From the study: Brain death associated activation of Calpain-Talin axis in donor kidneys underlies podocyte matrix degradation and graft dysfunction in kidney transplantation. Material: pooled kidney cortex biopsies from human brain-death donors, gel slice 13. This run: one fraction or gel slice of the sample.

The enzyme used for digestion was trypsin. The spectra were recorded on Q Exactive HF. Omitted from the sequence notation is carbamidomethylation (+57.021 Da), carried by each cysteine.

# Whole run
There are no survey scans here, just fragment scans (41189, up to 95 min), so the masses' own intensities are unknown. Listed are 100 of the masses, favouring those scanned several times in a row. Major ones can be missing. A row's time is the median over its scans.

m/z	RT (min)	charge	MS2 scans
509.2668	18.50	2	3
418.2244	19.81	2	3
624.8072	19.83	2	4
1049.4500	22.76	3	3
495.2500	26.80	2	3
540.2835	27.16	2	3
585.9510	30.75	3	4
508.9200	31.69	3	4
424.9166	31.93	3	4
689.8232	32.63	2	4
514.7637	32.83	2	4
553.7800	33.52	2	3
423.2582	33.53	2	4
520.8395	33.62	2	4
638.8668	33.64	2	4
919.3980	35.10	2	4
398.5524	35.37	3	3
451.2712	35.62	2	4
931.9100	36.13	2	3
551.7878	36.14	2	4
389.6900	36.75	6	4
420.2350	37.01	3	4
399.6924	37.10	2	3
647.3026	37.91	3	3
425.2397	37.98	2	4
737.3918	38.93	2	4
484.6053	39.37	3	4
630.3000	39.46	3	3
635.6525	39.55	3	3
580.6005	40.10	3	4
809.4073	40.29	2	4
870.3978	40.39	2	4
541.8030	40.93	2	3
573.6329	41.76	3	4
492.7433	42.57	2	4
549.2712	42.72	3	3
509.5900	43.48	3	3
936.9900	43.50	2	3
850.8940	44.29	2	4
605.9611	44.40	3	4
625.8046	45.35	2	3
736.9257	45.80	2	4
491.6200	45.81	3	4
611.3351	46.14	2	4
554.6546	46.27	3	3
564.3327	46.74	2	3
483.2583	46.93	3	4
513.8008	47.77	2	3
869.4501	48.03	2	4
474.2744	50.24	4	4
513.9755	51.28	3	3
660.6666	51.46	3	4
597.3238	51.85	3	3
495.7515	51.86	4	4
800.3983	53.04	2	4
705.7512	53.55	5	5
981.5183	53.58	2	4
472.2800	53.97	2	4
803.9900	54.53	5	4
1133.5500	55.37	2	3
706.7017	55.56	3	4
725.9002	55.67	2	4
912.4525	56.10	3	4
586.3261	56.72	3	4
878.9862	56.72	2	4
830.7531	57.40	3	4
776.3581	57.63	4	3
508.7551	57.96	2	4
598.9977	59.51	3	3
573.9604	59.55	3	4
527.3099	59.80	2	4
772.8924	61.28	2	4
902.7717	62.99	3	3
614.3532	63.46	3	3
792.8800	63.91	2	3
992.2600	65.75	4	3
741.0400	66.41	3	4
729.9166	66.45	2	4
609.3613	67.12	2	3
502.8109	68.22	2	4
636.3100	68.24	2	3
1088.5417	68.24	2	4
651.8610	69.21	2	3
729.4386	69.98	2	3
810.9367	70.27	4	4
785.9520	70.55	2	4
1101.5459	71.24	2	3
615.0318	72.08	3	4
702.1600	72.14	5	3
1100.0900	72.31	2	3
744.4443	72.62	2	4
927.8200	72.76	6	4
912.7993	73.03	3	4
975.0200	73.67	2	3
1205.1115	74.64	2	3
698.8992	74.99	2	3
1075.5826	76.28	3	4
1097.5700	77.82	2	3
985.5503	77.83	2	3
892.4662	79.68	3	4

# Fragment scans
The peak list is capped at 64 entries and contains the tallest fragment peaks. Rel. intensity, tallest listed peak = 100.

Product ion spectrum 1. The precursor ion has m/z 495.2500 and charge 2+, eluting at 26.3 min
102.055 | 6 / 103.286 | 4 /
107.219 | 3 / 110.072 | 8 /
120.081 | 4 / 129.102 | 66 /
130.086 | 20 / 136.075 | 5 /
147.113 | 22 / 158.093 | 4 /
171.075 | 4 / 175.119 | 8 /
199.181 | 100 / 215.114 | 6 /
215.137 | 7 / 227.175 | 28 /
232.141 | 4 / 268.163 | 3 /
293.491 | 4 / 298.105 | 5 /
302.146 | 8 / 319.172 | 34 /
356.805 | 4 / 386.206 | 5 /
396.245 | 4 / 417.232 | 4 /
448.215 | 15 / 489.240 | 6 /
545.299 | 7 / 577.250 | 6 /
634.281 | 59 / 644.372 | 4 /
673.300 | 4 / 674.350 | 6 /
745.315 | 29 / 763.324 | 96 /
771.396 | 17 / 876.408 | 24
Candidate: IIESDQER
Confidence: 95%
Matched peaks:
102.055 | 6 imm E / 103.286 | 4 ? /
107.219 | 3 ? / 110.072 | 8 ? /
120.081 | 4 ? / 129.102 | 66 ? /
130.086 | 20 ? / 136.075 | 5 ? /
147.113 | 22 ? / 158.093 | 4 y1-NH3 /
171.075 | 4 ? / 175.119 | 8 y1 /
199.181 | 100 a2 / 215.114 | 6 ? /
215.137 | 7 ? / 227.175 | 28 b2 /
232.141 | 4 ? / 268.163 | 3 ? /
293.491 | 4 ? / 298.105 | 5 ? /
302.146 | 8 ? / 319.172 | 34 ? /
356.805 | 4 ? / 386.206 | 5 ? /
396.245 | 4 ? / 417.232 | 4 ? /
448.215 | 15 ? / 489.240 | 6 ? /
545.299 | 7 ? / 577.250 | 6 ? /
634.281 | 59 y5 / 644.372 | 4 ? /
673.300 | 4 ? / 674.350 | 6 ? /
745.315 | 29 y6-H2O / 763.324 | 96 y6 /
771.396 | 17 ? / 876.408 | 24 y7

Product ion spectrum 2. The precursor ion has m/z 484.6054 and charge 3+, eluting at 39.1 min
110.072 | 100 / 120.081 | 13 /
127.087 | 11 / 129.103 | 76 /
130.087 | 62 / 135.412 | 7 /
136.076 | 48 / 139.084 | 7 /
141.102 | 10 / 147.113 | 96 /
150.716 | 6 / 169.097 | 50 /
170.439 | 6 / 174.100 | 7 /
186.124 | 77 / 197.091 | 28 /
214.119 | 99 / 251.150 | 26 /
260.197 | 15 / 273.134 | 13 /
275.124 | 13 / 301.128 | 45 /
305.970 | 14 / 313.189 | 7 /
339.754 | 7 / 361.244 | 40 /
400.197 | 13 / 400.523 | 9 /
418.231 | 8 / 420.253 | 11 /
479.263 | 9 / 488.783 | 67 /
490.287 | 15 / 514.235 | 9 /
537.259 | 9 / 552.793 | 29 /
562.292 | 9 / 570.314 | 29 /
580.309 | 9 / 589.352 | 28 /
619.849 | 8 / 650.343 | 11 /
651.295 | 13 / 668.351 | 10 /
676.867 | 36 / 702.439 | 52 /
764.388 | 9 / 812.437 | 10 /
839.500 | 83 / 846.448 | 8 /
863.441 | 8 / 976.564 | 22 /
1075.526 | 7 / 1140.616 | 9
Candidate: VNVYHHLVETLK
Confidence: 99%
Matched peaks:
110.072 | 100 imm H / 120.081 | 13 ? /
127.087 | 11 ? / 129.103 | 76 y1-H2O /
130.087 | 62 y1-NH3 / 135.412 | 7 ? /
136.076 | 48 imm Y / 139.084 | 7 ? /
141.102 | 10 ? / 147.113 | 96 y1 /
150.716 | 6 ? / 169.097 | 50 ? /
170.439 | 6 ? / 174.100 | 7 ? /
186.124 | 77 a2 / 197.091 | 28 b2-NH3 /
214.119 | 99 b2 / 251.150 | 26 int. HL /
260.197 | 15 y2 / 273.134 | 13 int. YH-CO /
275.124 | 13 int. HH / 301.128 | 45 int. YH /
305.970 | 14 ? / 313.189 | 7 b3 /
339.754 | 7 ? / 361.244 | 40 y3 /
400.197 | 13 int. VYH / 400.523 | 9 ? /
418.231 | 8 ? / 420.253 | 11 y7++ /
479.263 | 9 int. HLVE / 488.783 | 67 y8++ /
490.287 | 15 y4 / 514.235 | 9 ? /
537.259 | 9 int. VYHH / 552.793 | 29 ? /
562.292 | 9 ? / 570.314 | 29 y9++ /
580.309 | 9 ? / 589.352 | 28 y5 /
619.849 | 8 y10++ / 650.343 | 11 ? /
651.295 | 13 ? / 668.351 | 10 y11-NH3++ /
676.867 | 36 y11++ / 702.439 | 52 y6 /
764.388 | 9 ? / 812.437 | 10 ? /
839.500 | 83 y7 / 846.448 | 8 ? /
863.441 | 8 ? / 976.564 | 22 y8 /
1075.526 | 7 ? / 1140.616 | 9 ?

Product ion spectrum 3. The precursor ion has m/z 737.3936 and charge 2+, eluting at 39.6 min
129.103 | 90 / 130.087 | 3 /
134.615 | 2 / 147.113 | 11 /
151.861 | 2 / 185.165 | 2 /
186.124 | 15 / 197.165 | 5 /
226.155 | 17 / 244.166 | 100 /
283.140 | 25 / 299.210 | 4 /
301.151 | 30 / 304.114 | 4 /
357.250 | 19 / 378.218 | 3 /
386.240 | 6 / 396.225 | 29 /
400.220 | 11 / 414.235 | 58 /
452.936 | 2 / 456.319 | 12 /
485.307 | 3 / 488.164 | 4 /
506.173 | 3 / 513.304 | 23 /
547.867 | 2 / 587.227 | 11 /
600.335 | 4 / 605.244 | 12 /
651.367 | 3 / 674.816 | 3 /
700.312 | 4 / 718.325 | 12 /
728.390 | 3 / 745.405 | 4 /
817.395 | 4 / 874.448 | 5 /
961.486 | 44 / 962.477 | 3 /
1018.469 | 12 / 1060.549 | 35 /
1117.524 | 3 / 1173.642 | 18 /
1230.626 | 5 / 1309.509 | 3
Candidate: DGKLVSESSDVLPK
Confidence: 99%
Matched peaks:
129.103 | 90 y1-H2O / 130.087 | 3 y1-NH3 /
134.615 | 2 ? / 147.113 | 11 y1 /
151.861 | 2 ? / 185.165 | 2 ? /
186.124 | 15 int. GK / 197.165 | 5 ? /
226.155 | 17 y2-H2O / 244.166 | 100 y2 /
283.140 | 25 b3-H2O / 299.210 | 4 int. GKL /
301.151 | 30 b3 / 304.114 | 4 int. SES /
357.250 | 19 y3 / 378.218 | 3 ? /
386.240 | 6 a4 / 396.225 | 29 b4-H2O /
400.220 | 11 ? / 414.235 | 58 b4 /
452.936 | 2 ? / 456.319 | 12 y4 /
485.307 | 3 a5 / 488.164 | 4 ? /
506.173 | 3 ? / 513.304 | 23 b5 /
547.867 | 2 ? / 587.227 | 11 ? /
600.335 | 4 b6 / 605.244 | 12 ? /
651.367 | 3 y12++ / 674.816 | 3 ? /
700.312 | 4 ? / 718.325 | 12 ? /
728.390 | 3 prec-H2O++ / 745.405 | 4 y7 /
817.395 | 4 ? / 874.448 | 5 y8 /
961.486 | 44 y9 / 962.477 | 3 ? /
1018.469 | 12 b10 / 1060.549 | 35 y10 /
1117.524 | 3 ? / 1173.642 | 18 y11 /
1230.626 | 5 b12 / 1309.509 | 3 ?

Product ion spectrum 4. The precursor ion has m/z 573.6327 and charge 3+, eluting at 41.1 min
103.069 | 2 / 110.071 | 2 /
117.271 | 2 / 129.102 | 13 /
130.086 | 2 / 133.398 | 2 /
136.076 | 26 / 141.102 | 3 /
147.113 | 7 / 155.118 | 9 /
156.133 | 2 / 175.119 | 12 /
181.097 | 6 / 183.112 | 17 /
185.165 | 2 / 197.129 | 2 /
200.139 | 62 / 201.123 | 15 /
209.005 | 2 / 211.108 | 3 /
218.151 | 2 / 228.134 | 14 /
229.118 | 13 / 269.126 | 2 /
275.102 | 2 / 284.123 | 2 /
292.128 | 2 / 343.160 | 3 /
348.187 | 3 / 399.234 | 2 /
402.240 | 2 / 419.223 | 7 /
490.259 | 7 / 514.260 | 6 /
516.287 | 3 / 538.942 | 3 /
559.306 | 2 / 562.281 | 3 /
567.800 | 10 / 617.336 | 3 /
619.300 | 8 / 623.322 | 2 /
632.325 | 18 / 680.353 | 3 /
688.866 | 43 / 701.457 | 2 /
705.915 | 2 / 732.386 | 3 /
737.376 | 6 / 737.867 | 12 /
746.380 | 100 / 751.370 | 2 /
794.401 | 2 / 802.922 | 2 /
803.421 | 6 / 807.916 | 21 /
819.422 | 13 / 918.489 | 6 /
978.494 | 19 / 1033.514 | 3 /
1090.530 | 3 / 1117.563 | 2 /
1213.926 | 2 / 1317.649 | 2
Candidate: NLDIERPTYTNLNR
Confidence: 99%
Matched peaks:
103.069 | 2 ? / 110.071 | 2 ? /
117.271 | 2 ? / 129.102 | 13 ? /
130.086 | 2 ? / 133.398 | 2 ? /
136.076 | 26 imm Y / 141.102 | 3 ? /
147.113 | 7 ? / 155.118 | 9 ? /
156.133 | 2 ? / 175.119 | 12 y1 /
181.097 | 6 ? / 183.112 | 17 ? /
185.165 | 2 ? / 197.129 | 2 ? /
200.139 | 62 a2 / 201.123 | 15 int. LD-CO /
209.005 | 2 ? / 211.108 | 3 b2-NH3 /
218.151 | 2 ? / 228.134 | 14 b2 /
229.118 | 13 int. LD / 269.126 | 2 ? /
275.102 | 2 ? / 284.123 | 2 ? /
292.128 | 2 ? / 343.160 | 3 b3 /
348.187 | 3 ? / 399.234 | 2 int. IER /
402.240 | 2 ? / 419.223 | 7 ? /
490.259 | 7 ? / 514.260 | 6 int. DIER /
516.287 | 3 y4 / 538.942 | 3 ? /
559.306 | 2 ? / 562.281 | 3 ? /
567.800 | 10 y9++ / 617.336 | 3 y5 /
619.300 | 8 ? / 623.322 | 2 y10-H2O++ /
632.325 | 18 y10++ / 680.353 | 3 y11-NH3++ /
688.866 | 43 y11++ / 701.457 | 2 ? /
705.915 | 2 ? / 732.386 | 3 ? /
737.376 | 6 y12-H2O++ / 737.867 | 12 y12-NH3++ /
746.380 | 100 y12++ / 751.370 | 2 ? /
794.401 | 2 y13-NH3++ / 802.922 | 2 y13++ /
803.421 | 6 ? / 807.916 | 21 ? /
819.422 | 13 ? / 918.489 | 6 ? /
978.494 | 19 y8 / 1033.514 | 3 ? /
1090.530 | 3 ? / 1117.563 | 2 y9-NH3 /
1213.926 | 2 ? / 1317.649 | 2 b11

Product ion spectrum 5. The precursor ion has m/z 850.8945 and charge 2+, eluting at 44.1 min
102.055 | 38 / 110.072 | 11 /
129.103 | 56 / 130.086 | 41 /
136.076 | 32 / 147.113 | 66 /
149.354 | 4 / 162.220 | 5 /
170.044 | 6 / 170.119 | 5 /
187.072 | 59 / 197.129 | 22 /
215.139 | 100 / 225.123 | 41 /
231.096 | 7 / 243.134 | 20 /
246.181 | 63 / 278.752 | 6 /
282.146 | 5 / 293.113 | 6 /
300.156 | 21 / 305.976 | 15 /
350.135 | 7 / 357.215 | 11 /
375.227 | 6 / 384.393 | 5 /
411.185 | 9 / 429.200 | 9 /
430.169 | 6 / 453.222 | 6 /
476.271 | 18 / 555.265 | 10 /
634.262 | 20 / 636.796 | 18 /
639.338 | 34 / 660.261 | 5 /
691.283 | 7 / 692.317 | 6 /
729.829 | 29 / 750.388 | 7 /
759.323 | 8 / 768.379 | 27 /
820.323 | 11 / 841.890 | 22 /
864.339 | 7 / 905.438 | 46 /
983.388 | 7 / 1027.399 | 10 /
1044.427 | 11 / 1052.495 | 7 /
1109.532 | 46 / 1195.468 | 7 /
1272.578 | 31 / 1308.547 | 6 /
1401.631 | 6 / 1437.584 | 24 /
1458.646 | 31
Candidate: ELGEYGFHEYTEVK
Confidence: 99%
Matched peaks:
102.055 | 38 a1 / 110.072 | 11 imm H /
129.103 | 56 y1-H2O / 130.086 | 41 y1-NH3 /
136.076 | 32 imm Y / 147.113 | 66 y1 /
149.354 | 4 ? / 162.220 | 5 ? /
170.044 | 6 ? / 170.119 | 5 ? /
187.072 | 59 int. GE / 197.129 | 22 ? /
215.139 | 100 a2 / 225.123 | 41 b2-H2O /
231.096 | 7 int. TE / 243.134 | 20 b2 /
246.181 | 63 y2 / 278.752 | 6 ? /
282.146 | 5 b3-H2O / 293.113 | 6 int. EY /
300.156 | 21 b3 / 305.976 | 15 ? /
350.135 | 7 int. GEY / 357.215 | 11 y3-H2O /
375.227 | 6 y3 / 384.393 | 5 ? /
411.185 | 9 b4-H2O / 429.200 | 9 b4 /
430.169 | 6 ? / 453.222 | 6 y7++ /
476.271 | 18 y4 / 555.265 | 10 y9++ /
634.262 | 20 ? / 636.796 | 18 y10++ /
639.338 | 34 y5 / 660.261 | 5 ? /
691.283 | 7 ? / 692.317 | 6 y11-H2O++ /
729.829 | 29 y12++ / 750.388 | 7 ? /
759.323 | 8 ? / 768.379 | 27 y6 /
820.323 | 11 ? / 841.890 | 22 prec-H2O++ /
864.339 | 7 ? / 905.438 | 46 y7 /
983.388 | 7 ? / 1027.399 | 10 ? /
1044.427 | 11 b9-H2O / 1052.495 | 7 y8 /
1109.532 | 46 y9 / 1195.468 | 7 ? /
1272.578 | 31 y10 / 1308.547 | 6 b11-H2O /
1401.631 | 6 y11 / 1437.584 | 24 b12-H2O /
1458.646 | 31 y12

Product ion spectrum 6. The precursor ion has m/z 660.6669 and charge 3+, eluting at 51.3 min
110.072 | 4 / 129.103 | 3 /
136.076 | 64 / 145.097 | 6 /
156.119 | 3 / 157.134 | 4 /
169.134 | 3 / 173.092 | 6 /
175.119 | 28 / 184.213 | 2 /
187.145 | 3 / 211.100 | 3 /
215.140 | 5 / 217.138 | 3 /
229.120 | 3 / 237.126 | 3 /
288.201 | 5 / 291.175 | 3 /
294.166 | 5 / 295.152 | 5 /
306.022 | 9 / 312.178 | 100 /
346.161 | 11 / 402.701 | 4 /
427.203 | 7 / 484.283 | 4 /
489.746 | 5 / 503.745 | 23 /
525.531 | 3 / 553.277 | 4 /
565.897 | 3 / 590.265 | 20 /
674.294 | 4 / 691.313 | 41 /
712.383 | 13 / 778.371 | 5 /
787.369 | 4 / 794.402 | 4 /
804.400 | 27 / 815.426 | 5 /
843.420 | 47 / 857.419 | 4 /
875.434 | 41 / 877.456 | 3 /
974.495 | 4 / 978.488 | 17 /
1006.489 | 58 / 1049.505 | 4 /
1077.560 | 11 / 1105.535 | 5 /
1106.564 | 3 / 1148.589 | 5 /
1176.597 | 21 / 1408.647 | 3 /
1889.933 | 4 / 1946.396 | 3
Candidate: VEVRPMMYVALTYDHR
Confidence: 99%
Matched peaks:
110.072 | 4 imm H / 129.103 | 3 ? /
136.076 | 64 imm Y / 145.097 | 6 ? /
156.119 | 3 ? / 157.134 | 4 ? /
169.134 | 3 ? / 173.092 | 6 ? /
175.119 | 28 y1 / 184.213 | 2 ? /
187.145 | 3 int. LT-CO / 211.100 | 3 ? /
215.140 | 5 int. LT / 217.138 | 3 ? /
229.120 | 3 b2 / 237.126 | 3 ? /
288.201 | 5 ? / 291.175 | 3 b5++ /
294.166 | 5 y2-H2O / 295.152 | 5 y2-NH3 /
306.022 | 9 ? / 312.178 | 100 y2 /
346.161 | 11 y5++ / 402.701 | 4 y6++ /
427.203 | 7 y3 / 484.283 | 4 b4 /
489.746 | 5 ? / 503.745 | 23 b8++ /
525.531 | 3 ? / 553.277 | 4 b9++ /
565.897 | 3 ? / 590.265 | 20 y4 /
674.294 | 4 y5-NH3 / 691.313 | 41 y5 /
712.383 | 13 b6 / 778.371 | 5 ? /
787.369 | 4 y6-NH3 / 794.402 | 4 ? /
804.400 | 27 y6 / 815.426 | 5 a7 /
843.420 | 47 b7 / 857.419 | 4 y7-H2O /
875.434 | 41 y7 / 877.456 | 3 ? /
974.495 | 4 y8 / 978.488 | 17 a8 /
1006.489 | 58 b8 / 1049.505 | 4 ? /
1077.560 | 11 a9 / 1105.535 | 5 b9 /
1106.564 | 3 ? / 1148.589 | 5 a10 /
1176.597 | 21 b10 / 1408.647 | 3 ? /
1889.933 | 4 ? / 1946.396 | 3 ?

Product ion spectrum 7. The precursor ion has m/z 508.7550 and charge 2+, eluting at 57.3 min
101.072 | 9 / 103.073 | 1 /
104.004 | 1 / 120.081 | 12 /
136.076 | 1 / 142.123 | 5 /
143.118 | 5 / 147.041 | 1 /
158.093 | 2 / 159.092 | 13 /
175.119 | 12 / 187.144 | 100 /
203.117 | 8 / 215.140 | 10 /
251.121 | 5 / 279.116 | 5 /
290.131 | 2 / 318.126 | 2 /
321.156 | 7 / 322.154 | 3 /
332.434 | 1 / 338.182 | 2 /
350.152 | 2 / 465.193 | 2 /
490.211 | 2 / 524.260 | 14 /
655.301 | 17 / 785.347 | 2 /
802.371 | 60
Candidate: TIFMWYR
Confidence: 99%
Matched peaks:
101.072 | 9 ? / 103.073 | 1 ? /
104.004 | 1 ? / 120.081 | 12 imm F /
136.076 | 1 imm Y / 142.123 | 5 ? /
143.118 | 5 ? / 147.041 | 1 ? /
158.093 | 2 y1-NH3 / 159.092 | 13 imm W /
175.119 | 12 y1 / 187.144 | 100 a2 /
203.117 | 8 ? / 215.140 | 10 b2 /
251.121 | 5 int. FM-CO / 279.116 | 5 int. FM /
290.131 | 2 int. MW-CO / 318.126 | 2 int. MW /
321.156 | 7 y2-NH3 / 322.154 | 3 int. WY-CO /
332.434 | 1 ? / 338.182 | 2 y2 /
350.152 | 2 int. WY / 465.193 | 2 int. FMW /
490.211 | 2 ? / 524.260 | 14 y3 /
655.301 | 17 y4 / 785.347 | 2 y5-NH3 /
802.371 | 60 y5

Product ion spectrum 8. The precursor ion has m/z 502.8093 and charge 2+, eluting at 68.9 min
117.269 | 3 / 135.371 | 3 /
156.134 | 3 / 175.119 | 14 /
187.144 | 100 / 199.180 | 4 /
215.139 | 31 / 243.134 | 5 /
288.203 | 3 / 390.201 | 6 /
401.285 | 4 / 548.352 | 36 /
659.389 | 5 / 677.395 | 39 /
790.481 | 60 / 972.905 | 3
Candidate: TLIEFLLR
Confidence: 99%
Matched peaks:
117.269 | 3 ? / 135.371 | 3 ? /
156.134 | 3 ? / 175.119 | 14 y1 /
187.144 | 100 a2 / 199.180 | 4 ? /
215.139 | 31 b2 / 243.134 | 5 int. IE /
288.203 | 3 y2 / 390.201 | 6 int. IEF /
401.285 | 4 y3 / 548.352 | 36 y4 /
659.389 | 5 y5-H2O / 677.395 | 39 y5 /
790.481 | 60 y6 / 972.905 | 3 ?

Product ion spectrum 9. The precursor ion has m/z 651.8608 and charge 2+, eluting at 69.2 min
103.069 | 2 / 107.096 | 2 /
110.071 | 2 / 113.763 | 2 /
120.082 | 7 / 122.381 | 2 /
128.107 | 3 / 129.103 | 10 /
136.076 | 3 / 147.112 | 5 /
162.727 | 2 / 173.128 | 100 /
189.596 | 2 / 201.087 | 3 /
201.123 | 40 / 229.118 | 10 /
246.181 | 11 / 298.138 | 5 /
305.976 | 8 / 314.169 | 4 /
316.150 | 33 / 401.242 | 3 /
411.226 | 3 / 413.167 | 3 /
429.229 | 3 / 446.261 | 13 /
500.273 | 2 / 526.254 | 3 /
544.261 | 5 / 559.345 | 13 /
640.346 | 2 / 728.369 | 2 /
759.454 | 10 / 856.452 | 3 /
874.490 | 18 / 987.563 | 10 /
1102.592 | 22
Candidate: SLDLDSIIAEVK
Confidence: 99%
Matched peaks:
103.069 | 2 ? / 107.096 | 2 ? /
110.071 | 2 ? / 113.763 | 2 ? /
120.082 | 7 ? / 122.381 | 2 ? /
128.107 | 3 ? / 129.103 | 10 y1-H2O /
136.076 | 3 ? / 147.112 | 5 y1 /
162.727 | 2 ? / 173.128 | 100 a2 /
189.596 | 2 ? / 201.087 | 3 int. AE /
201.123 | 40 b2 / 229.118 | 10 int. LD /
246.181 | 11 y2 / 298.138 | 5 b3-H2O /
305.976 | 8 ? / 314.169 | 4 int. IAE /
316.150 | 33 b3 / 401.242 | 3 ? /
411.226 | 3 b4-H2O / 413.167 | 3 ? /
429.229 | 3 ? / 446.261 | 13 y4 /
500.273 | 2 ? / 526.254 | 3 b5-H2O /
544.261 | 5 b5 / 559.345 | 13 y5 /
640.346 | 2 ? / 728.369 | 2 ? /
759.454 | 10 y7 / 856.452 | 3 ? /
874.490 | 18 y8 / 987.563 | 10 y9 /
1102.592 | 22 y10

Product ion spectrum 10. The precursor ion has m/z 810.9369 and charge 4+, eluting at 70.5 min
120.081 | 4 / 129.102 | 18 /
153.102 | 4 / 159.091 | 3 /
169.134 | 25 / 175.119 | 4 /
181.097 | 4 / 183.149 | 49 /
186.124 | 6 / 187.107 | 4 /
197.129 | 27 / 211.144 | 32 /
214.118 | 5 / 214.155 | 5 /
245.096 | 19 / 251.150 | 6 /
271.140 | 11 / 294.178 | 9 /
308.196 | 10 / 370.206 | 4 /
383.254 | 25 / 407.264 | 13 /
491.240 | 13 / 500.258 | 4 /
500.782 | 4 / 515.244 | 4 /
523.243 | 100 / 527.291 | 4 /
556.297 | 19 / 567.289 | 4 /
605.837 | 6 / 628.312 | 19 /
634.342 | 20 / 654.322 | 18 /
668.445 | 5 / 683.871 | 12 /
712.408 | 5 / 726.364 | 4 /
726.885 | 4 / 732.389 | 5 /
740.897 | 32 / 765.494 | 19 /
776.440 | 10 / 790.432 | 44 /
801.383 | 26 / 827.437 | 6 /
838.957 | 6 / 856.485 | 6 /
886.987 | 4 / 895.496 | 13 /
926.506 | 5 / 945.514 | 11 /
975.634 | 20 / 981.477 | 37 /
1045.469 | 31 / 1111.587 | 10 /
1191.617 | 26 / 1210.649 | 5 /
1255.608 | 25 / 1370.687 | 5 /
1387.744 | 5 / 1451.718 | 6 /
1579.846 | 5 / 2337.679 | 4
Candidate: KYAHLVDVGQVGVNVPIPVPLPM[+15.9949]FSFTGSR
Confidence: 99%
Matched peaks:
120.081 | 4 imm F / 129.102 | 18 ? /
153.102 | 4 ? / 159.091 | 3 ? /
169.134 | 25 int. VP-CO / 175.119 | 4 y1 /
181.097 | 4 ? / 183.149 | 49 int. PI-CO /
186.124 | 6 int. VN-CO / 187.107 | 4 ? /
197.129 | 27 int. VP / 211.144 | 32 int. PI /
214.118 | 5 int. VN / 214.155 | 5 ? /
245.096 | 19 int. PM[+15.9949] / 251.150 | 6 int. HL /
271.140 | 11 int. GVN / 294.178 | 9 int. PVP /
308.196 | 10 int. PIP / 370.206 | 4 int. VGVN /
383.254 | 25 ? / 407.264 | 13 int. VPIP /
491.240 | 13 y9-CH4SO++ / 500.258 | 4 b4 /
500.782 | 4 ? / 515.244 | 4 ? /
523.243 | 100 y9++ / 527.291 | 4 b15+++ /
556.297 | 19 b10++ / 567.289 | 4 y5 /
605.837 | 6 b11++ / 628.312 | 19 y11++ /
634.342 | 20 b12++ / 654.322 | 18 y6 /
668.445 | 5 ? / 683.871 | 12 b13++ /
712.408 | 5 b6 / 726.364 | 4 y13++ /
726.885 | 4 ? / 732.389 | 5 b14-NH3++ /
740.897 | 32 b14++ / 765.494 | 19 ? /
776.440 | 10 ? / 790.432 | 44 b15++ /
801.383 | 26 y7 / 827.437 | 6 b7 /
838.957 | 6 b16++ / 856.485 | 6 ? /
886.987 | 4 b17-NH3++ / 895.496 | 13 b17++ /
926.506 | 5 b8 / 945.514 | 11 ? /
975.634 | 20 ? / 981.477 | 37 y9-CH4SO /
1045.469 | 31 y9 / 1111.587 | 10 b10 /
1191.617 | 26 y11-CH4SO / 1210.649 | 5 b11 /
1255.608 | 25 y11 / 1370.687 | 5 ? /
1387.744 | 5 ? / 1451.718 | 6 y13 /
1579.846 | 5 b15 / 2337.679 | 4 ?

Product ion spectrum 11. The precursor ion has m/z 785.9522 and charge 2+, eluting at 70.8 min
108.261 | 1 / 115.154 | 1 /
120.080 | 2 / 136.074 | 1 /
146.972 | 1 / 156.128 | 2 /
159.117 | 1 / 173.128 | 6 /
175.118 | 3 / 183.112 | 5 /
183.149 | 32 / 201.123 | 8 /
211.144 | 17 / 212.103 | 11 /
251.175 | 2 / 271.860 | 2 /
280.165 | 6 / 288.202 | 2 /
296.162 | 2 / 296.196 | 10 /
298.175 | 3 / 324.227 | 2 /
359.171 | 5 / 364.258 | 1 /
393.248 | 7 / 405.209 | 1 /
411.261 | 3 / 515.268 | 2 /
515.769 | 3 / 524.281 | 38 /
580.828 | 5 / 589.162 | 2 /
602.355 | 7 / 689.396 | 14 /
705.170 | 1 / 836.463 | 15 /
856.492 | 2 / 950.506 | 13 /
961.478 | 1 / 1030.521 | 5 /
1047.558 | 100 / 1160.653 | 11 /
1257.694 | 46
Candidate: ISLPLPNFSSLNLR
Confidence: 99%
Matched peaks:
108.261 | 1 ? / 115.154 | 1 ? /
120.080 | 2 imm F / 136.074 | 1 ? /
146.972 | 1 ? / 156.128 | 2 ? /
159.117 | 1 ? / 173.128 | 6 a2 /
175.118 | 3 y1 / 183.112 | 5 b2-H2O /
183.149 | 32 int. LP-CO / 201.123 | 8 b2 /
211.144 | 17 int. LP / 212.103 | 11 int. PN /
251.175 | 2 ? / 271.860 | 2 ? /
280.165 | 6 int. SLP-H2O / 288.202 | 2 y2 /
296.162 | 2 ? / 296.196 | 10 b3-H2O /
298.175 | 3 int. SLP / 324.227 | 2 int. LPL /
359.171 | 5 int. PNF / 364.258 | 1 ? /
393.248 | 7 b4-H2O / 405.209 | 1 ? /
411.261 | 3 b4 / 515.268 | 2 ? /
515.769 | 3 y9-NH3++ / 524.281 | 38 y9++ /
580.828 | 5 y10++ / 589.162 | 2 ? /
602.355 | 7 y5 / 689.396 | 14 y6 /
705.170 | 1 ? / 836.463 | 15 y7 /
856.492 | 2 ? / 950.506 | 13 y8 /
961.478 | 1 ? / 1030.521 | 5 y9-NH3 /
1047.558 | 100 y9 / 1160.653 | 11 y10 /
1257.694 | 46 y11

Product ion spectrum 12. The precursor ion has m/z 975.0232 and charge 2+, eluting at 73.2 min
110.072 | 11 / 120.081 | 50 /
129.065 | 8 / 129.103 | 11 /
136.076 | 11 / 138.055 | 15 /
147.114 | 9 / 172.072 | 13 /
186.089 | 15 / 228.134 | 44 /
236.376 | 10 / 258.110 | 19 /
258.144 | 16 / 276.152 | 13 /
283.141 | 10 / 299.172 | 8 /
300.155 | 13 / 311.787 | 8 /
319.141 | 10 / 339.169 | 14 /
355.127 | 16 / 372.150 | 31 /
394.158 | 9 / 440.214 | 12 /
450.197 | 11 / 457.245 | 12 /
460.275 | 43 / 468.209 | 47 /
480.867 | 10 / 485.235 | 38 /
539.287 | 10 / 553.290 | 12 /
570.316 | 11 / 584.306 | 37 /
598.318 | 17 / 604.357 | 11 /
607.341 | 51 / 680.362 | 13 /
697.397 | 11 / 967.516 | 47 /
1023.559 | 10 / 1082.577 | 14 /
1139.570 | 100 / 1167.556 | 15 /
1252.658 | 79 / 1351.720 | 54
Candidate: LNAGEIVIGDGGFVFALEK
Confidence: 99%
Matched peaks:
110.072 | 11 ? / 120.081 | 50 imm F /
129.065 | 8 int. AG / 129.103 | 11 y1-H2O /
136.076 | 11 ? / 138.055 | 15 ? /
147.114 | 9 y1 / 172.072 | 13 ? /
186.089 | 15 int. NA / 228.134 | 44 b2 /
236.376 | 10 ? / 258.110 | 19 int. AGE /
258.144 | 16 y2-H2O / 276.152 | 13 y2 /
283.141 | 10 ? / 299.172 | 8 b3 /
300.155 | 13 int. GEI / 311.787 | 8 ? /
319.141 | 10 ? / 339.169 | 14 b4-NH3 /
355.127 | 16 ? / 372.150 | 31 int. NAGE /
394.158 | 9 ? / 440.214 | 12 ? /
450.197 | 11 ? / 457.245 | 12 ? /
460.275 | 43 y4 / 468.209 | 47 b5-NH3 /
480.867 | 10 ? / 485.235 | 38 b5 /
539.287 | 10 ? / 553.290 | 12 ? /
570.316 | 11 ? / 584.306 | 37 ? /
598.318 | 17 b6 / 604.357 | 11 ? /
607.341 | 51 y5 / 680.362 | 13 b7-NH3 /
697.397 | 11 b7 / 967.516 | 47 y9 /
1023.559 | 10 ? / 1082.577 | 14 ? /
1139.570 | 100 y11 / 1167.556 | 15 ? /
1252.658 | 79 y12 / 1351.720 | 54 y13

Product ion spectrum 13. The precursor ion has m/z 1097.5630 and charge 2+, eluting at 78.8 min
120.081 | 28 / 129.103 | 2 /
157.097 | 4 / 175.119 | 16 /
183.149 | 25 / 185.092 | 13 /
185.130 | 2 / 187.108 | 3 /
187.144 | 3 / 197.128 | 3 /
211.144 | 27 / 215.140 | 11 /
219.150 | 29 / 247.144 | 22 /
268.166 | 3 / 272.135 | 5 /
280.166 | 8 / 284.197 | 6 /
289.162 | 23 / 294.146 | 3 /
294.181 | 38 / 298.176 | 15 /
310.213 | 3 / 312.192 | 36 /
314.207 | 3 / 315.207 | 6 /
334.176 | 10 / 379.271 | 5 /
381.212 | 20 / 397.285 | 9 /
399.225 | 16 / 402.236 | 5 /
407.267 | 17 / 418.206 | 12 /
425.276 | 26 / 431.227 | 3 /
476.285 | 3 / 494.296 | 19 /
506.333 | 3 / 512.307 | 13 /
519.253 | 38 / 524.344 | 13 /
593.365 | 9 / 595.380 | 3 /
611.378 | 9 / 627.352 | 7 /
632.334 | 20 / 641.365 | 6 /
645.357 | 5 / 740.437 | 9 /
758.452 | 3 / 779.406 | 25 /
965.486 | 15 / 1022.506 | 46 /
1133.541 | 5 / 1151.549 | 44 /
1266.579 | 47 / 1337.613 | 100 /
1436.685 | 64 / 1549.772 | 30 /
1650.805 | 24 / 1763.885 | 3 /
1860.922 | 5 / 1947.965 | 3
Candidate: FVSPLTLVADEGWFITENR
Confidence: 99%
Matched peaks:
120.081 | 28 imm F / 129.103 | 2 ? /
157.097 | 4 int. SP-CO / 175.119 | 16 y1 /
183.149 | 25 int. PL-CO / 185.092 | 13 int. SP /
185.130 | 2 ? / 187.108 | 3 int. VS /
187.144 | 3 int. LT-CO / 197.128 | 3 int. LT-H2O /
211.144 | 27 int. PL / 215.140 | 11 int. LT /
219.150 | 29 a2 / 247.144 | 22 b2 /
268.166 | 3 ? / 272.135 | 5 y2-NH3 /
280.166 | 8 int. SPL-H2O / 284.197 | 6 int. LVA /
289.162 | 23 y2 / 294.146 | 3 ? /
294.181 | 38 int. PLT-H2O / 298.176 | 15 int. SPL /
310.213 | 3 ? / 312.192 | 36 int. PLT /
314.207 | 3 int. TLV / 315.207 | 6 ? /
334.176 | 10 b3 / 379.271 | 5 ? /
381.212 | 20 ? / 397.285 | 9 ? /
399.225 | 16 int. SPLT / 402.236 | 5 ? /
407.267 | 17 ? / 418.206 | 12 y3 /
425.276 | 26 int. PLTL / 431.227 | 3 b4 /
476.285 | 3 ? / 494.296 | 19 ? /
506.333 | 3 ? / 512.307 | 13 ? /
519.253 | 38 y4 / 524.344 | 13 int. PLTLV /
593.365 | 9 ? / 595.380 | 3 int. PLTLVA /
611.378 | 9 ? / 627.352 | 7 b6-H2O /
632.334 | 20 y5 / 641.365 | 6 ? /
645.357 | 5 b6 / 740.437 | 9 b7-H2O /
758.452 | 3 b7 / 779.406 | 25 y6 /
965.486 | 15 y7 / 1022.506 | 46 y8 /
1133.541 | 5 y9-H2O / 1151.549 | 44 y9 /
1266.579 | 47 y10 / 1337.613 | 100 y11 /
1436.685 | 64 y12 / 1549.772 | 30 y13 /
1650.805 | 24 y14 / 1763.885 | 3 y15 /
1860.922 | 5 y16 / 1947.965 | 3 y17

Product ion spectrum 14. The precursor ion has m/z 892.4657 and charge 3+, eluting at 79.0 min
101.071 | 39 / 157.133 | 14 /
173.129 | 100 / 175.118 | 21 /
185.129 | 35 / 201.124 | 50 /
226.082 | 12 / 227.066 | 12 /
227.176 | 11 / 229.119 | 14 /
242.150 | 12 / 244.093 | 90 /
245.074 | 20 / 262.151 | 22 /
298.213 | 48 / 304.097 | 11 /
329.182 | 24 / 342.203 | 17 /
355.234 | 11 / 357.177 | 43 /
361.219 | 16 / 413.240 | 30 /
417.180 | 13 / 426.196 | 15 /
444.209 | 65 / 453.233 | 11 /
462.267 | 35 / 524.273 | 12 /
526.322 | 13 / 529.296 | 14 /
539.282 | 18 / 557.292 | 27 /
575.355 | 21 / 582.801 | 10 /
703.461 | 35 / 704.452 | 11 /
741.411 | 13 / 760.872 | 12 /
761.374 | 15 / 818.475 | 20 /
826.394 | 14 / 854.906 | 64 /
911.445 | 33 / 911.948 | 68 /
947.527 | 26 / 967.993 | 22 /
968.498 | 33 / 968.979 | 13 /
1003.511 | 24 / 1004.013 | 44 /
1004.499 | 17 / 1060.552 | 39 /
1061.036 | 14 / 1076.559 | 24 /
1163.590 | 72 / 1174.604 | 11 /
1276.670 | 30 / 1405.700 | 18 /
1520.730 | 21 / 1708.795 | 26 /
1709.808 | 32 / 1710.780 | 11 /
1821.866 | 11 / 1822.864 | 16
Candidate: SLQDIIAILGMDELSEEDKLTVSR
Confidence: 99%
Matched peaks:
101.071 | 39 imm Q / 157.133 | 14 int. IA-CO /
173.129 | 100 a2 / 175.118 | 21 y1 /
185.129 | 35 int. IA / 201.124 | 50 b2 /
226.082 | 12 ? / 227.066 | 12 ? /
227.176 | 11 int. II / 229.119 | 14 int. DI /
242.150 | 12 int. LQ / 244.093 | 90 int. QD /
245.074 | 20 ? / 262.151 | 22 y2 /
298.213 | 48 int. IIA / 304.097 | 11 int. GMD /
329.182 | 24 b3 / 342.203 | 17 int. DII /
355.234 | 11 int. AILG / 357.177 | 43 int. LQD /
361.219 | 16 y3 / 413.240 | 30 int. DIIA /
417.180 | 13 int. LGMD / 426.196 | 15 b4-H2O /
444.209 | 65 b4 / 453.233 | 11 ? /
462.267 | 35 y4 / 524.273 | 12 ? /
526.322 | 13 ? / 529.296 | 14 a5 /
539.282 | 18 b5-H2O / 557.292 | 27 b5 /
575.355 | 21 y5 / 582.801 | 10 ? /
703.461 | 35 ? / 704.452 | 11 ? /
741.411 | 13 b7 / 760.872 | 12 y13++ /
761.374 | 15 y13++ isotope / 818.475 | 20 y7 /
826.394 | 14 y14++ / 854.906 | 64 y15++ /
911.445 | 33 y16++ / 911.948 | 68 y16++ isotope /
947.527 | 26 y8 / 967.993 | 22 y17++ /
968.498 | 33 y17++ isotope / 968.979 | 13 ? /
1003.511 | 24 y18++ / 1004.013 | 44 y18++ isotope /
1004.499 | 17 ? / 1060.552 | 39 ? /
1061.036 | 14 ? / 1076.559 | 24 y9 /
1163.590 | 72 y10 / 1174.604 | 11 ? /
1276.670 | 30 y11 / 1405.700 | 18 y12 /
1520.730 | 21 y13 / 1708.795 | 26 y15 /
1709.808 | 32 y15 isotope / 1710.780 | 11 ? /
1821.866 | 11 y16 / 1822.864 | 16 y16 isotope

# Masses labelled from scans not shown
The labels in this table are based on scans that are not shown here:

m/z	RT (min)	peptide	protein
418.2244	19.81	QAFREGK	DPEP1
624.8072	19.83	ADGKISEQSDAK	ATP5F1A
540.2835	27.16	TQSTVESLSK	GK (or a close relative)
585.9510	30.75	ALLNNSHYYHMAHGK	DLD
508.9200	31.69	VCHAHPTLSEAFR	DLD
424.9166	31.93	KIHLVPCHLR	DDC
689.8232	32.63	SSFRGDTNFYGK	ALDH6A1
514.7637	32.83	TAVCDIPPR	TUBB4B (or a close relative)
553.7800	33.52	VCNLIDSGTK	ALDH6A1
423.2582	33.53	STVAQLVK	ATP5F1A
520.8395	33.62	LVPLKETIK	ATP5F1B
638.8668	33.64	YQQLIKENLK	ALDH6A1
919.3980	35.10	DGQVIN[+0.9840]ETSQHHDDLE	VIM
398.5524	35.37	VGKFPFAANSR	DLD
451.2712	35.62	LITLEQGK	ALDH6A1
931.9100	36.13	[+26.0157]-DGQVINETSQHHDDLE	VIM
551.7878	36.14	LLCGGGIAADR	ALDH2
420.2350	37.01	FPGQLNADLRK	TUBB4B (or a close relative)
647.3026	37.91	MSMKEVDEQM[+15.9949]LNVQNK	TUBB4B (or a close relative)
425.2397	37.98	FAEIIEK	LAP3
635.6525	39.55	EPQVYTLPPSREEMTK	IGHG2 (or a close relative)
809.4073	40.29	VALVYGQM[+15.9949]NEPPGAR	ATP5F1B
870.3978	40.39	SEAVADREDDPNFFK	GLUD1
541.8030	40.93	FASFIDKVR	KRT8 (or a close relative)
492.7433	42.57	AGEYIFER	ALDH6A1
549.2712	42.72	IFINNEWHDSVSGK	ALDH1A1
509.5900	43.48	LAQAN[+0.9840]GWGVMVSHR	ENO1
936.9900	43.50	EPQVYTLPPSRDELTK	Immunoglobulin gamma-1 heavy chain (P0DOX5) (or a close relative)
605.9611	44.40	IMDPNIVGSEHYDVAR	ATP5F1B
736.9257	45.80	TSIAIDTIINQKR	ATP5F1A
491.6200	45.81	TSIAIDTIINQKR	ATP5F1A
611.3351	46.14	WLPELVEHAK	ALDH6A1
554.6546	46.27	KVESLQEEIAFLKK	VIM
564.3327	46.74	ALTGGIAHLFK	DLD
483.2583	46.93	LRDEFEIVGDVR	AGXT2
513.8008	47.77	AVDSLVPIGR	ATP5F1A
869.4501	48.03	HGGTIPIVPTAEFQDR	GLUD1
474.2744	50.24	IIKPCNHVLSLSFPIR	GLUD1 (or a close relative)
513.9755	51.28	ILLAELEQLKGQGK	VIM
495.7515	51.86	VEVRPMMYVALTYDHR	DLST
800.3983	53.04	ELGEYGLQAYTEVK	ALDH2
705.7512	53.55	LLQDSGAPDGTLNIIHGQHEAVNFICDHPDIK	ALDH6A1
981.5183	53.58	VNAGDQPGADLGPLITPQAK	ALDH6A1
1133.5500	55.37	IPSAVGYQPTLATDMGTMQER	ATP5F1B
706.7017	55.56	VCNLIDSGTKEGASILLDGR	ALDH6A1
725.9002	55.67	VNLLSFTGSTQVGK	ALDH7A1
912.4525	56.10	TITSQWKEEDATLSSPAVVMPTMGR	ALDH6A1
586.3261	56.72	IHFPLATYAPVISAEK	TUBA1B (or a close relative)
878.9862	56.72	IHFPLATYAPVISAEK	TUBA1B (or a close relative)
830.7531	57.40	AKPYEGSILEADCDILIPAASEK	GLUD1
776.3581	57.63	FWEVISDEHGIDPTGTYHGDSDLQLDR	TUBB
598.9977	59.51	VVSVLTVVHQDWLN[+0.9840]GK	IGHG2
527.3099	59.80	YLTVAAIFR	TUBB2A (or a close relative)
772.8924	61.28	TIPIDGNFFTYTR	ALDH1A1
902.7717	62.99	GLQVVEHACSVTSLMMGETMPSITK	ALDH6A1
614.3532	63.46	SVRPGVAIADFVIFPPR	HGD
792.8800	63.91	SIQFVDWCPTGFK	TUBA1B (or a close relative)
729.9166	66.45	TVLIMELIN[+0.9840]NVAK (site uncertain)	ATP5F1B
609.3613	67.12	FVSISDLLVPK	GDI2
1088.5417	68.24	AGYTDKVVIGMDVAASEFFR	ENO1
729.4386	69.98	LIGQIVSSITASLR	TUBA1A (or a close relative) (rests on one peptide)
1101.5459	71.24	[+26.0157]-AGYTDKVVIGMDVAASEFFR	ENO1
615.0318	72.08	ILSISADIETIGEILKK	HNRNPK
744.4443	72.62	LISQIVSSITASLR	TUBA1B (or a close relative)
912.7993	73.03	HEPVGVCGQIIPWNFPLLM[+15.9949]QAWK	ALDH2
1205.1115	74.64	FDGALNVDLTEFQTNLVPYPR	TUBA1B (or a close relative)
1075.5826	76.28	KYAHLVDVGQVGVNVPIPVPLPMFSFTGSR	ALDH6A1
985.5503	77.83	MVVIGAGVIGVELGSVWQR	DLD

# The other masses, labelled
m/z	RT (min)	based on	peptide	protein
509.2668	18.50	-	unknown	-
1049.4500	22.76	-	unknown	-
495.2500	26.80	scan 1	IIESDQER	DNAJB7
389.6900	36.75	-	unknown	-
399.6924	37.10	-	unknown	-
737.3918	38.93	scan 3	DGKLVSESSDVLPK	KRT8 (or a close relative)
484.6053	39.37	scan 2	VNVYHHLVETLK	GGT5
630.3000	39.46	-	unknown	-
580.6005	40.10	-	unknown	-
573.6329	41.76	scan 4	NLDIERPTYTNLNR	TUBA1B (or a close relative)
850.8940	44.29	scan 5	ELGEYGFHEYTEVK	ALDH1A1
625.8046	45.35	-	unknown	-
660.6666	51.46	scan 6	VEVRPMMYVALTYDHR	DLST
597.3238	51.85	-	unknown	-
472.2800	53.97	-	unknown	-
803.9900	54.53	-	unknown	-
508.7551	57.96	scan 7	TIFMWYR	ABAT
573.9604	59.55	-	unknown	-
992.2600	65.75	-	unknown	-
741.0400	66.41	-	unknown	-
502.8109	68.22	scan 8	TLIEFLLR	LAP3
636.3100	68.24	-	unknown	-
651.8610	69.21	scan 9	SLDLDSIIAEVK	KRT1 (or a close relative), a contaminant
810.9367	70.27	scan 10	KYAHLVDVGQVGVNVPIPVPLPM[+15.9949]FSFTGSR	ALDH6A1
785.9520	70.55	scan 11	ISLPLPNFSSLNLR	VIM
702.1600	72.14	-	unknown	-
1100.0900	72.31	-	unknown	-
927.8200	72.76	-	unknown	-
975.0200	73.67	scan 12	LNAGEIVIGDGGFVFALEK	BHMT
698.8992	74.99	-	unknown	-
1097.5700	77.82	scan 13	FVSPLTLVADEGWFITENR	ENPP6
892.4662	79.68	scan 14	SLQDIIAILGMDELSEEDKLTVSR	ATP5F1B

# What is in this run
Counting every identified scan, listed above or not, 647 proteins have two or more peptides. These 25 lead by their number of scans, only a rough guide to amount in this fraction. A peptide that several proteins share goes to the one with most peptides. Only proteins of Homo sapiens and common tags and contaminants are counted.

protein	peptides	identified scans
ATP synthase F(1) complex subunit alpha, mitochondrial (ATP5F1A, P25705)	64	426
ATP synthase F(1) complex subunit beta, mitochondrial (ATP5F1B, P06576)	45	330
Methylmalonate-semialdehyde/malonate-semialdehyde dehydrogenase [acylating], mitochondrial (ALDH6A1, Q02252)	58	283
Vimentin (VIM, P08670)	69	209
Tubulin beta-4B chain (TUBB4B, P68371)	38	200
Glutamate dehydrogenase 1, mitochondrial (GLUD1, P00367)	50	171
Keratin, type II cytoskeletal 8 (KRT8, P05787)	57	162
4-aminobutyrate aminotransferase, mitochondrial (ABAT, P80404)	50	147
Aldehyde dehydrogenase, mitochondrial (ALDH2, P05091)	47	146
Cytosolic non-specific dipeptidase (CNDP2, Q96KP4)	42	131
Dihydrolipoyl dehydrogenase, mitochondrial (DLD, P09622)	35	130
Alpha-aminoadipic semialdehyde dehydrogenase (ALDH7A1, P49419)	46	128
Tubulin alpha-1B chain (TUBA1B, P68363) (or a close relative)	33	128
Aldehyde dehydrogenase 1A1 (ALDH1A1, P00352)	43	116
Alpha-enolase (ENO1, P06733)	32	90
Serine hydroxymethyltransferase, cytosolic (SHMT1, P34896)	36	86
Methanethiol oxidase (SELENBP1, Q13228)	38	80
Aromatic-L-amino-acid decarboxylase (DDC, P20711)	32	80
Adenylyl cyclase-associated protein 1 (CAP1, Q01518)	45	79
V-type proton ATPase subunit B, brain isoform (ATP6V1B2, P21281)	38	75
Calreticulin (CALR, P27797)	32	75
4-trimethylaminobutyraldehyde dehydrogenase (ALDH9A1, P49189)	35	73
Cytosol aminopeptidase (LAP3, P28838)	36	71
Dihydrolipoyllysine-residue succinyltransferase component of 2-oxoglutarate dehydrogenase complex, mitochondrial (DLST, P36957)	23	59
Alpha-1-antitrypsin (SERPINA1, P01009)	32	58